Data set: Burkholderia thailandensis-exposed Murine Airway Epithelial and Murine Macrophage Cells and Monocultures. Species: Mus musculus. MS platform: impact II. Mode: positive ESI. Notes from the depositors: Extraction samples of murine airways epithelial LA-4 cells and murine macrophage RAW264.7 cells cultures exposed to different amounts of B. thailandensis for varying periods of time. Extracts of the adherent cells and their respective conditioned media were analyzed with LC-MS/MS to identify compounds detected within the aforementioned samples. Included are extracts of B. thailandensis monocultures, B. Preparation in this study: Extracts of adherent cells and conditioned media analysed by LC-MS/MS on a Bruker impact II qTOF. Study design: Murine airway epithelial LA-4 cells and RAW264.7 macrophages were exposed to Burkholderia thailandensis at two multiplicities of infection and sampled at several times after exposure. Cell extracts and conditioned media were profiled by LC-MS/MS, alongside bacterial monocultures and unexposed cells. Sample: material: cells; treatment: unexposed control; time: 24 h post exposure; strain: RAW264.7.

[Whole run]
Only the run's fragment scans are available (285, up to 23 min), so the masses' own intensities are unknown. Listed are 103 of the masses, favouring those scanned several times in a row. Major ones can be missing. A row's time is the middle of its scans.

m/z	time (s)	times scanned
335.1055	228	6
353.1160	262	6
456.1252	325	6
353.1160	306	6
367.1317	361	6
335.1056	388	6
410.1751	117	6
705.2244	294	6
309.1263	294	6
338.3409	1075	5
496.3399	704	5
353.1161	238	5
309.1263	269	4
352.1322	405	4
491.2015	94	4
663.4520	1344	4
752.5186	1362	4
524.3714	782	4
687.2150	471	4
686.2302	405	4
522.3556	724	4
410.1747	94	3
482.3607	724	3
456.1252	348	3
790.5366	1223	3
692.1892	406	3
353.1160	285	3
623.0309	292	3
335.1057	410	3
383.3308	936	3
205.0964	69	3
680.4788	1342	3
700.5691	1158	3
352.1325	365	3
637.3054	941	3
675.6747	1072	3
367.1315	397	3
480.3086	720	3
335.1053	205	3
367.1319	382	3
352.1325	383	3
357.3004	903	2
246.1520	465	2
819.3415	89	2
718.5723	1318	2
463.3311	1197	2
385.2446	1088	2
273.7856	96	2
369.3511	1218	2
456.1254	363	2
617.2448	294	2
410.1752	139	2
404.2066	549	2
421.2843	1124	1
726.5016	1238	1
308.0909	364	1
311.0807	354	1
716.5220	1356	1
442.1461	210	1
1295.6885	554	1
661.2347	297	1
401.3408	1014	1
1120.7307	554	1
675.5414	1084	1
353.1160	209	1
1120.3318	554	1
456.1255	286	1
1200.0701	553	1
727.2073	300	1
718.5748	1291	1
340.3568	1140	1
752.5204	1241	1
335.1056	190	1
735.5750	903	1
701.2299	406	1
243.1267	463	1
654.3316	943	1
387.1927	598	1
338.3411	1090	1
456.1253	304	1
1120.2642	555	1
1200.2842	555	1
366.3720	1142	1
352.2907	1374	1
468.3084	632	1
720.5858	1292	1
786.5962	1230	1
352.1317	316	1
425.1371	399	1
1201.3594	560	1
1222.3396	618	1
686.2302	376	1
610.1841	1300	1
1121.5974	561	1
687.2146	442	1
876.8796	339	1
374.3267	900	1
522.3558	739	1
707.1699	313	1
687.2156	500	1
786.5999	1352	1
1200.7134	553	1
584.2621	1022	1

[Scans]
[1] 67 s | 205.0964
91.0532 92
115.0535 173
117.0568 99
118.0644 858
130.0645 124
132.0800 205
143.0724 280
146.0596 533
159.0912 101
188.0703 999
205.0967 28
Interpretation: Neutral formula C11H12N2O2 ([M+H]+); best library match Tryptophan, SMILES OC(=O)C(N)Cc1c[nH]c2ccccc12. Stereochemistry is not determined. Class: Organoheterocyclic compounds > Indoles and derivatives.
Peak assignments:
  91.0532 C7H7+
  115.0535 C9H7+
  118.0644 C8H8N+ (*c1c[nH]c2ccccc12)
  130.0645 C9H8N+ indolylmethyl (quinolinium)
  132.0800 C9H10N+ (*Cc1c[nH]c2ccccc12)
  146.0596 C9H8NO+
  159.0912 C10H11N2+ tryptophan immonium
  188.0703 C11H10NO2+
  205.0967 C11H13N2O2+ (precursor)

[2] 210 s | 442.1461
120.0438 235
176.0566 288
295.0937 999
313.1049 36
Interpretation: C19H19N7O6, seen as [M+H]+; assigned to folic acid, Nc1nc(=O)c2nc(CNc3ccc(C(=O)NC(CCC(=O)O)C(=O)O)cc3)cnc2[nH]1. Class: Carboxylic acids and derivatives.
Candidates for C19H19N7O6 [M+H]+, with the chance of each:
  folic acid, Nc1nc(=O)c2nc(CNc3ccc(C(=O)NC(CCC(=O)O)C(=O)O)cc3)cnc2[nH]1 0.98
  something else 0.02
Peak assignments:
  120.0438 C7H6NO+
  176.0566 C7H6N5O+ (*Cc1cnc2[nH]c(N)nc(=O)c2n1)

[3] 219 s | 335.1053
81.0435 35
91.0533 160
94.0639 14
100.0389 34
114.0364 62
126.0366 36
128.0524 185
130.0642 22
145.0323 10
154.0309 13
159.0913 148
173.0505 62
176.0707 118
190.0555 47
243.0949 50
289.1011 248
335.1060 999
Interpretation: Tentative: Penicillin G (C16H18N2O4S, [M+H]+), CC1(C)SC2C(NC(=O)Cc3ccccc3)C(=O)N2C1C(=O)O, or a close isomer. Belongs to Organic acids and derivatives > Carboxylic acids and derivatives.
Peak assignments:
  81.0435 C4H5N2+
  91.0533 C7H7+
  114.0364 C5H8NS+
  128.0524 C6H10NS+
  159.0913 C10H11N2+
  176.0707 C10H10NO2+
  289.1011 C15H17N2O2S+
  335.1060 C16H19N2O4S+ (precursor)

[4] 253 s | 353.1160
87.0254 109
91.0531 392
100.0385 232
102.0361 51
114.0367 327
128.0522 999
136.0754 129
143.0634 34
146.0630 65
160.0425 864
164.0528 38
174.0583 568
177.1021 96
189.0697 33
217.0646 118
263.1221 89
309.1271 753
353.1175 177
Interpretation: [M+H]+ of C16H20N2O5S, probably Benzylpenicilloic acid, CC1(C)SC(C(NC(=O)Cc2ccccc2)C(=O)O)NC1C(=O)O.
Candidates for C16H20N2O5S [M+H]+, with the chance of each:
  Benzylpenicilloic acid, CC1(C)SC(C(NC(=O)Cc2ccccc2)C(=O)O)NC1C(=O)O 0.70
  CC1(C)C(C(=O)O)N2C(=O)C(NC(=O)Cc3ccccc3)C2[SH]1O 0.07
  something else 0.23
Peak assignments:
  87.0254 C4H7S+
  91.0531 C7H7+ benzyl/tropylium
  100.0385 C4H6NO2+
  102.0361 C4H8NS+
  114.0367 C5H8NS+
  128.0522 C6H10NS+
  136.0754 C8H10NO+ (*NC(=O)Cc1ccccc1)
  146.0630 C6H12NOS+
  160.0425 C6H10NO2S+ (*C1NC(C(=O)O)C(C)(C)S1)
  174.0583 C7H12NO2S+
  177.1021 C10H13N2O+
  217.0646 C8H13N2O3S+
  309.1271 C15H21N2O3S+
  353.1175 C16H21N2O5S+ (precursor)

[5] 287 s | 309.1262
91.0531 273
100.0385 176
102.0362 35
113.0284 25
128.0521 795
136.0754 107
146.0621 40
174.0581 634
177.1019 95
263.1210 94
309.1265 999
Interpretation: [M+H]+ of C15H20N2O3S, probably benzylpenilloic acid, CC1(C)SC(CNC(=O)Cc2ccccc2)NC1C(=O)O. Class: Carboxylic acids and derivatives.
Candidates for C15H20N2O3S [M+H]+, with the chance of each:
  benzylpenilloic acid, CC1(C)SC(CNC(=O)Cc2ccccc2)NC1C(=O)O 0.79
  something else 0.21
Peak assignments:
  91.0531 C7H7+ benzyl/tropylium
  100.0385 C4H6NO2+
  102.0362 C4H8NS+
  128.0521 C6H10NS+
  136.0754 C8H10NO+ (*NC(=O)Cc1ccccc1)
  146.0621 C6H12NOS+
  174.0581 C7H12NO2S+ (*CC1NC(C(=O)O)C(C)(C)S1)
  177.1019 C10H13N2O+
  263.1210 C14H19N2OS+
  309.1265 C15H21N2O3S+ (precursor)

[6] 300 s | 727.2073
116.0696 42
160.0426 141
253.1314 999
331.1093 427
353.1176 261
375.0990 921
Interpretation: [2M+Na]+ of C16H20N2O5S; best candidate, uncertain: Benzylpenicilloic acid, CC1(C)SC(C(NC(=O)Cc2ccccc2)C(=O)O)NC1C(=O)O. This ion alone may not settle the call.
Peak assignments:
  116.0696 C5H10NO2+
  160.0426 C6H10NO2S+

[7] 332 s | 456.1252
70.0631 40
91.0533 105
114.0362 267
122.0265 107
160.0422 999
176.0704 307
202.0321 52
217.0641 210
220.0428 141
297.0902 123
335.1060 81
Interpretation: [M+H]+ of C19H25N3O6S2; a weak lead is benzylpenicilloyl-cysteine, CC1(C)SC(C(NC(=O)Cc2ccccc2)C(=O)NC(CS)C(=O)O)NC1C(=O)O or something close to it. Class: Carboxylic acids and derivatives.
Peak assignments:
  91.0533 C7H7+
  114.0362 C5H8NS+
  122.0265 C3H8NO2S+
  160.0422 C6H10NO2S+
  176.0704 C10H10NO2+
  220.0428 C11H10NO2S+

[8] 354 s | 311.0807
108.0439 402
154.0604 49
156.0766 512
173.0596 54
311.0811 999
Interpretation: [M+H]+ of C12H14N4O4S, probably Sulfadimethoxine, COc1cc(NS(=O)(=O)c2ccc(N)cc2)nc(OC)n1. Class: Benzene and substituted derivatives.
Candidates for C12H14N4O4S [M+H]+, with the chance of each:
  Sulfadimethoxine, COc1cc(NS(=O)(=O)c2ccc(N)cc2)nc(OC)n1 0.81
  Sulfadoxine, COc1ncnc(NS(=O)(=O)c2ccc(N)cc2)c1OC 0.10
  sulphamoprine, COc1cc(OC)nc(NS(=O)(=O)c2ccc(N)cc2)n1 0.06
  something else 0.03
Peak assignments:
  108.0439 C6H6NO+
  154.0604 C6H8N3O2+ (*Nc1cc(OC)nc(OC)n1)
  156.0766 C6H10N3O2+ (*Nc1cc(OC)nc(OC)n1)
  311.0811 C12H15N4O4S+ (precursor)

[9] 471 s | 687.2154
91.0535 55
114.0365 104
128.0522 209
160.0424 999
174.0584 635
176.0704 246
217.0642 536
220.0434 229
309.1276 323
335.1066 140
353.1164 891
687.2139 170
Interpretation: [M+H]+ of C32H38N4O9S2; a weak lead is CC1(C)SC(C(NC(=O)Cc2ccccc2)C(=O)N2C(C(NC(=O)Cc3ccccc3)C(=O)O)SC(C)(C)C2C(=O)O)NC1C(=O)O or something close to it.
Peak assignments:
  91.0535 C7H7+
  114.0365 C5H8NS+
  128.0522 C6H10NS+
  160.0424 C6H10NO2S+
  174.0584 C7H12NO2S+
  176.0704 C10H10NO2+
  687.2139 C32H39N4O9S2+ (precursor)

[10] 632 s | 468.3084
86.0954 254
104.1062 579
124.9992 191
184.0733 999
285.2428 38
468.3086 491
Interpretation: lysophosphatidylcholine; LPC 14:0; C22H46NO7P; [M+H]+. Branching and the place of the chain on the backbone are not determined.
Peak assignments:
  86.0954 C5H12N+
  104.1062 C5H14NO+
  124.9992 C2H6O4P+
  468.3086 C22H47NO7P+ (precursor)

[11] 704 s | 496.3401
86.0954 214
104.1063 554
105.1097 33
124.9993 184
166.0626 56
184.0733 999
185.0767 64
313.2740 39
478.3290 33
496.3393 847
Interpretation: Lipid: LPC 16:0 (C24H50NO7P, [M+H]+).
Peak assignments:
  86.0954 C5H12N+
  104.1063 C5H14NO+
  124.9993 C2H6O4P+
  166.0626 C5H13NO3P+
  496.3393 C24H51NO7P+ (precursor)

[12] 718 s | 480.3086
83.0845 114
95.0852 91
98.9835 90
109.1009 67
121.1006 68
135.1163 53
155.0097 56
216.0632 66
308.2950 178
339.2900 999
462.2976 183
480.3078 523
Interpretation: LPE 18:1, C23H46NO7P, [M+H]+; lysophosphatidylethanolamine by its class-specific fragments.
Peak assignments:
  83.0845 C6H11+
  95.0852 C7H11+
  98.9835 H4O4P+
  109.1009 C8H13+
  121.1006 C9H13+
  135.1163 C10H15+
  155.0097 C3H8O5P+
  308.2950 C20H38NO+
  339.2900 C21H39O3+
  462.2976 C23H45NO6P+
  480.3078 C23H47NO7P+ (precursor)

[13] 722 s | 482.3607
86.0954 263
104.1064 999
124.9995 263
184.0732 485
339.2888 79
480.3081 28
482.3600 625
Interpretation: Likely the lipid LPC O-16:0 (C24H52NO6P, [M+H]+).
Peak assignments:
  86.0954 C5H12N+
  104.1064 C5H14NO+
  124.9995 C2H6O4P+
  339.2888 C21H39O3+
  482.3600 C24H53NO6P+ (precursor)

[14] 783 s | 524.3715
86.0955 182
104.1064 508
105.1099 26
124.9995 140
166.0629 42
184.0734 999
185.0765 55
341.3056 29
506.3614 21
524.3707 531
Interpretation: lysophosphatidylcholine; LPC 18:0; C26H54NO7P; [M+H]+.
Peak assignments:
  86.0955 C5H12N+
  104.1064 C5H14NO+
  124.9995 C2H6O4P+
  524.3707 C26H55NO7P+ (precursor)

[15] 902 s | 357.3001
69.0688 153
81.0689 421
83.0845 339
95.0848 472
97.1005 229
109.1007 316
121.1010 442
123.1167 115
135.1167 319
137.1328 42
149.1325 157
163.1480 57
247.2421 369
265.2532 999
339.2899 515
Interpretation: MG 18:1, C21H40O4, [M+H]+ (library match). The chain is known only by its carbons and double bonds.
Peak assignments:
  81.0689 C6H9+
  83.0845 C6H11+
  95.0848 C7H11+
  97.1005 C7H13+
  109.1007 C8H13+
  121.1010 C9H13+
  123.1167 C9H15+
  135.1167 C10H15+
  137.1328 C10H17+
  149.1325 C11H17+
  163.1480 C12H19+
  247.2421 C18H31+
  265.2532 C18H33O+
  339.2899 C21H39O3+

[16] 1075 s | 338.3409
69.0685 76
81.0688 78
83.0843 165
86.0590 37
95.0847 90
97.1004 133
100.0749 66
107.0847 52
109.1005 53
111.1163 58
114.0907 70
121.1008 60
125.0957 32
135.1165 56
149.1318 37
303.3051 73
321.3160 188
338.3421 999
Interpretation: Level 3: C22H43NO | [M+H]+ | FA 22:1 amide or isomer. Belongs to fatty acid amide.
Peak assignments:
  69.0685 C5H9+
  81.0688 C6H9+
  83.0843 C6H11+
  86.0590 C4H8NO+
  95.0847 C7H11+
  97.1004 C7H13+
  100.0749 C5H10NO+
  107.0847 C8H11+
  109.1005 C8H13+
  111.1163 C8H15+
  114.0907 C6H12NO+
  121.1008 C9H13+
  125.0957 C8H13O+
  135.1165 C10H15+
  149.1318 C11H17+
  303.3051 C22H39+
  338.3421 C22H44NO+ (precursor)

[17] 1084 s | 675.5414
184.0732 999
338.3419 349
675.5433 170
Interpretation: Lipid SM 32:1;O2 (C37H75N2O6P, [M+H]+); chains and positions are not fixed.
Peak assignments:
  338.3419 C22H44NO+
  675.5433 C37H76N2O6P+ (precursor)

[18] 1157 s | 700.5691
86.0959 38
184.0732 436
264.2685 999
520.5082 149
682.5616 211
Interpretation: [M+H]+ of HexCer 18:1;O2/16:0, C40H77NO8 (rule-based lipid annotation).
Peak assignments:
  264.2685 C18H34N+
  520.5082 C34H66NO2+
  682.5616 C40H76NO7+

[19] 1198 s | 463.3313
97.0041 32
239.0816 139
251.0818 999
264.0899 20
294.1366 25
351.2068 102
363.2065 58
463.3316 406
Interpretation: [M+H]+ of C30H42N2O2; a weak lead is 1,4-bis(octylamino)anthracene-9,10-dione, CCCCCCCCNc1ccc(NCCCCCCCC)c2c1C(=O)c1ccccc1C2=O or something close to it. Class: Anthracenes.
Candidates for C30H42N2O2 [M+H]+, with the chance of each:
  1,4-bis(octylamino)anthracene-9,10-dione, CCCCCCCCNc1ccc(NCCCCCCCC)c2c1C(=O)c1ccccc1C2=O 0.26
  1,4-bis(2-ethylhexylamino)anthracene-9,10-dione, CCCCC(CC)CNc1ccc(NCC(CC)CCCC)c2c1C(=O)c1ccccc1C2=O 0.26
  something else 0.48
Peak assignments:
  239.0816 C14H11N2O2+
  251.0818 C15H11N2O2+
  351.2068 C22H27N2O2+
  363.2065 C23H27N2O2+
  463.3316 C30H43N2O2+ (precursor)

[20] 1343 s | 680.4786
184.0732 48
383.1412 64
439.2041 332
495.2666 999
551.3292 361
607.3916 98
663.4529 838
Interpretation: [M+NH4]+ of C42H63O4P, probably Tris(2,4-di-tert-butylphenyl)phosphate, CC(C)(C)c1ccc(OP(=O)(Oc2ccc(C(C)(C)C)cc2C(C)(C)C)Oc2ccc(C(C)(C)C)cc2C(C)(C)C)c(C(C)(C)C)c1. Class: Organic phosphoric acids and derivatives.
Candidates for C42H63O4P [M+NH4]+, with the chance of each:
  Tris(2,4-di-tert-butylphenyl)phosphate, CC(C)(C)c1ccc(OP(=O)(Oc2ccc(C(C)(C)C)cc2C(C)(C)C)Oc2ccc(C(C)(C)C)cc2C(C)(C)C)c(C(C)(C)C)c1 0.83
  something else 0.17
Peak assignments:
  383.1412 C22H24O4P+
  439.2041 C26H32O4P+
  495.2666 C30H40O4P+
  551.3292 C34H48O4P+
  607.3916 C38H56O4P+
  663.4529 C42H64O4P+

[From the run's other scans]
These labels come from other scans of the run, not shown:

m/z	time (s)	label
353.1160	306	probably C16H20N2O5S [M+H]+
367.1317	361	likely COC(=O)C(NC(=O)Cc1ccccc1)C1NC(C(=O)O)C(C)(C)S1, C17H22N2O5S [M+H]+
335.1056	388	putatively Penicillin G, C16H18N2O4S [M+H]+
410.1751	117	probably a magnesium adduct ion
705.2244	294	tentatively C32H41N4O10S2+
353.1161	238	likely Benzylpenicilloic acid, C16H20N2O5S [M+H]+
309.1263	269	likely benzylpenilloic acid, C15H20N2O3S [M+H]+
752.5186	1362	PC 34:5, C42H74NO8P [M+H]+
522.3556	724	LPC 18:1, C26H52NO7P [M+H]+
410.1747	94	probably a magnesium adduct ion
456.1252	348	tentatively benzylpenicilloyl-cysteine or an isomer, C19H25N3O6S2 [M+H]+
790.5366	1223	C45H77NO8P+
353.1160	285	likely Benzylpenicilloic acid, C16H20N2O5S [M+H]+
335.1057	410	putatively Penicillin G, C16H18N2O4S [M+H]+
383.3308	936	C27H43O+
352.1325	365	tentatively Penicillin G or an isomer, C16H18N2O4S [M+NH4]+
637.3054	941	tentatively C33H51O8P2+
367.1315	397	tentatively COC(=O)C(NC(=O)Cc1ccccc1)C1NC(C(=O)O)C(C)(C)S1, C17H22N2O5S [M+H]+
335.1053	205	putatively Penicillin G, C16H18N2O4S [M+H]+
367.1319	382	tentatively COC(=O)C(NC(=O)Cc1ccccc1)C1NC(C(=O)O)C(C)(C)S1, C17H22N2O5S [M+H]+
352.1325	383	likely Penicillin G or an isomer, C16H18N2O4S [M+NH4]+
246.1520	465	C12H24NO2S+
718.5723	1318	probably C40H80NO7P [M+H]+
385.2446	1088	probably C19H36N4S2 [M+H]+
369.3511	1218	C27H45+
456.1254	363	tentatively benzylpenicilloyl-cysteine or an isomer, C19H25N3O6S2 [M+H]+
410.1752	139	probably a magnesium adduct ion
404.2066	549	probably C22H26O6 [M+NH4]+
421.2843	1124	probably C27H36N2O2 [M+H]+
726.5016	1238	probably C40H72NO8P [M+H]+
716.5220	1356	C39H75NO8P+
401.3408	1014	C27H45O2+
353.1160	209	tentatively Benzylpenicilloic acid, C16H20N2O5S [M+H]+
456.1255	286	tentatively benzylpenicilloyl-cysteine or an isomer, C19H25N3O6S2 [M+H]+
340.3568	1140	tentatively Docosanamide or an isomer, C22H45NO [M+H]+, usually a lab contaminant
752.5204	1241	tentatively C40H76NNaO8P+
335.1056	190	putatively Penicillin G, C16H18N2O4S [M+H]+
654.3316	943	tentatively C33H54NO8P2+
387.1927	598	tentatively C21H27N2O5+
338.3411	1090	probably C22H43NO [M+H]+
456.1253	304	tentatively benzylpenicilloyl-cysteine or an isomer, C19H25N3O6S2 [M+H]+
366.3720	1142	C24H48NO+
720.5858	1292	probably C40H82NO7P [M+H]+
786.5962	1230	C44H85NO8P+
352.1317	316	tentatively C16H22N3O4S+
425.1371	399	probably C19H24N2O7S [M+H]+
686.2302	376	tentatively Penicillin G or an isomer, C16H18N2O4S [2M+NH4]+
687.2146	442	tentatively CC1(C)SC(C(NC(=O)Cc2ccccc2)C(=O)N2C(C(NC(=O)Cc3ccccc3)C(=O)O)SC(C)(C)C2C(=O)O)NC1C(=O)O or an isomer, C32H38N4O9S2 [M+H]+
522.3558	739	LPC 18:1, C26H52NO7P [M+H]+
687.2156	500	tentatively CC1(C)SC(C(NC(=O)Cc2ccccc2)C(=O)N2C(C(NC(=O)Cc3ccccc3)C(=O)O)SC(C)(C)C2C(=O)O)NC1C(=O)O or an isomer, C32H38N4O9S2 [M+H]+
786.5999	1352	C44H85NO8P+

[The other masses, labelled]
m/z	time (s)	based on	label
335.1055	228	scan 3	tentatively Penicillin G or an isomer, C16H18N2O4S [M+H]+
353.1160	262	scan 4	likely Benzylpenicilloic acid, C16H20N2O5S [M+H]+
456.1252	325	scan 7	tentatively benzylpenicilloyl-cysteine or an isomer, C19H25N3O6S2 [M+H]+
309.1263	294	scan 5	likely benzylpenilloic acid, C15H20N2O3S [M+H]+
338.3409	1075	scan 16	tentatively FA 22:1 amide or an isomer, C22H43NO [M+H]+, usually a lab contaminant
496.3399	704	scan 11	LPC 16:0, C24H50NO7P [M+H]+
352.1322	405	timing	probably [M+NH4]+ of the molecule that gives 335.1057 (putatively Penicillin G)
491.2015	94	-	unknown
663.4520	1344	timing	probably [M+H]+ of the molecule that gives 680.4788 (likely Tris(2,4-di-tert-butylphenyl)phosphate), usually a lab contaminant
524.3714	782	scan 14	LPC 18:0, C26H54NO7P [M+H]+
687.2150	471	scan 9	tentatively CC1(C)SC(C(NC(=O)Cc2ccccc2)C(=O)N2C(C(NC(=O)Cc3ccccc3)C(=O)O)SC(C)(C)C2C(=O)O)NC1C(=O)O or an isomer, C32H38N4O9S2 [M+H]+
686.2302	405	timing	probably [2M+NH4]+ of the molecule that gives 335.1057 (putatively Penicillin G)
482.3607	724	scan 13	likely LPC O-16:0, C24H52NO6P [M+H]+
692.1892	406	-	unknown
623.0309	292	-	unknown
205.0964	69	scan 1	putatively Tryptophan, C11H12N2O2 [M+H]+
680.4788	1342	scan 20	likely Tris(2,4-di-tert-butylphenyl)phosphate, C42H63O4P [M+NH4]+, usually a lab contaminant
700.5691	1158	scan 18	HexCer 18:1;O2/16:0, C40H77NO8 [M+H]+
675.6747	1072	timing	probably [2M+H]+ of the molecule that gives 338.3409 (tentatively FA 22:1 amide or an isomer), usually a lab contaminant
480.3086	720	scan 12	LPE 18:1, C23H46NO7P [M+H]+
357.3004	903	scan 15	putatively MG 18:1, C21H40O4 [M+H]+
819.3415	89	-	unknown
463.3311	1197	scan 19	tentatively 1,4-bis(octylamino)anthracene-9,10-dione or an isomer, C30H42N2O2 [M+H]+, usually a lab contaminant
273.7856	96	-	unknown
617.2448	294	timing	probably [2M+H]+ of the molecule that gives 309.1263 (likely benzylpenilloic acid)
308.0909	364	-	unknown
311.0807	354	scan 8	likely Sulfadimethoxine, C12H14N4O4S [M+H]+, often an added standard
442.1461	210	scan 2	folic acid, C19H19N7O6 [M+H]+
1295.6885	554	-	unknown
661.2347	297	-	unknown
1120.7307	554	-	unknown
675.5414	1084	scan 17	SM 32:1;O2, C37H75N2O6P [M+H]+
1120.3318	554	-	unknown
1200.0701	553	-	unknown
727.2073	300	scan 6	tentatively Benzylpenicilloic acid, C16H20N2O5S [2M+Na]+
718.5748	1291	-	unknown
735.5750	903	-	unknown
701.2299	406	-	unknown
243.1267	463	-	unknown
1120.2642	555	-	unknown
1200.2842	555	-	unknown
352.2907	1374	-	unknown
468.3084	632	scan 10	LPC 14:0, C22H46NO7P [M+H]+
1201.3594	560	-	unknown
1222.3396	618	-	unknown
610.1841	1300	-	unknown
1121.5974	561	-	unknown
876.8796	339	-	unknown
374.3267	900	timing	probably [M+NH4]+ of the molecule that gives 357.3004 (putatively MG 18:1)
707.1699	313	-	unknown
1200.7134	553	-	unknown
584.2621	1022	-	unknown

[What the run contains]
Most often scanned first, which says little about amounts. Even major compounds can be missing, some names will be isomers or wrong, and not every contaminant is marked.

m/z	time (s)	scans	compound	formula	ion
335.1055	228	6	tentatively Penicillin G or an isomer	C16H18N2O4S	[M+H]+
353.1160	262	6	likely Benzylpenicilloic acid	C16H20N2O5S	[M+H]+
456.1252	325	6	tentatively benzylpenicilloyl-cysteine or an isomer	C19H25N3O6S2	[M+H]+
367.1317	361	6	likely COC(=O)C(NC(=O)Cc1ccccc1)C1NC(C(=O)O)C(C)(C)S1	C17H22N2O5S	[M+H]+
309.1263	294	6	likely benzylpenilloic acid	C15H20N2O3S	[M+H]+
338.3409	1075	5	tentatively FA 22:1 amide or an isomer, usually a lab contaminant	C22H43NO	[M+H]+
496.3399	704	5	LPC 16:0	C24H50NO7P	[M+H]+
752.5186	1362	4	PC 34:5	C42H74NO8P	[M+H]+
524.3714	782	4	LPC 18:0	C26H54NO7P	[M+H]+
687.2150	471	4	tentatively CC1(C)SC(C(NC(=O)Cc2ccccc2)C(=O)N2C(C(NC(=O)Cc3ccccc3)C(=O)O)SC(C)(C)C2C(=O)O)NC1C(=O)O or an isomer	C32H38N4O9S2	[M+H]+
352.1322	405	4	putatively Penicillin G	C16H18N2O4S	probably [M+NH4]+
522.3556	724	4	LPC 18:1	C26H52NO7P	[M+H]+
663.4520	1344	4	likely Tris(2,4-di-tert-butylphenyl)phosphate, usually a lab contaminant	C42H63O4P	probably [M+H]+
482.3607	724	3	likely LPC O-16:0	C24H52NO6P	[M+H]+
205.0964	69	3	putatively Tryptophan	C11H12N2O2	[M+H]+
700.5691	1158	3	HexCer 18:1;O2/16:0	C40H77NO8	[M+H]+
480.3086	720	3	LPE 18:1	C23H46NO7P	[M+H]+
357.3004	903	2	putatively MG 18:1	C21H40O4	[M+H]+
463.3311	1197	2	tentatively 1,4-bis(octylamino)anthracene-9,10-dione or an isomer, usually a lab contaminant	C30H42N2O2	[M+H]+
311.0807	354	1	likely Sulfadimethoxine, often an added standard	C12H14N4O4S	[M+H]+
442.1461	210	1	folic acid	C19H19N7O6	[M+H]+
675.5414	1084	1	SM 32:1;O2	C37H75N2O6P	[M+H]+
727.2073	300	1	tentatively Benzylpenicilloic acid	C16H20N2O5S	[2M+Na]+
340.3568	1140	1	tentatively Docosanamide or an isomer, usually a lab contaminant	C22H45NO	[M+H]+
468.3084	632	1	LPC 14:0	C22H46NO7P	[M+H]+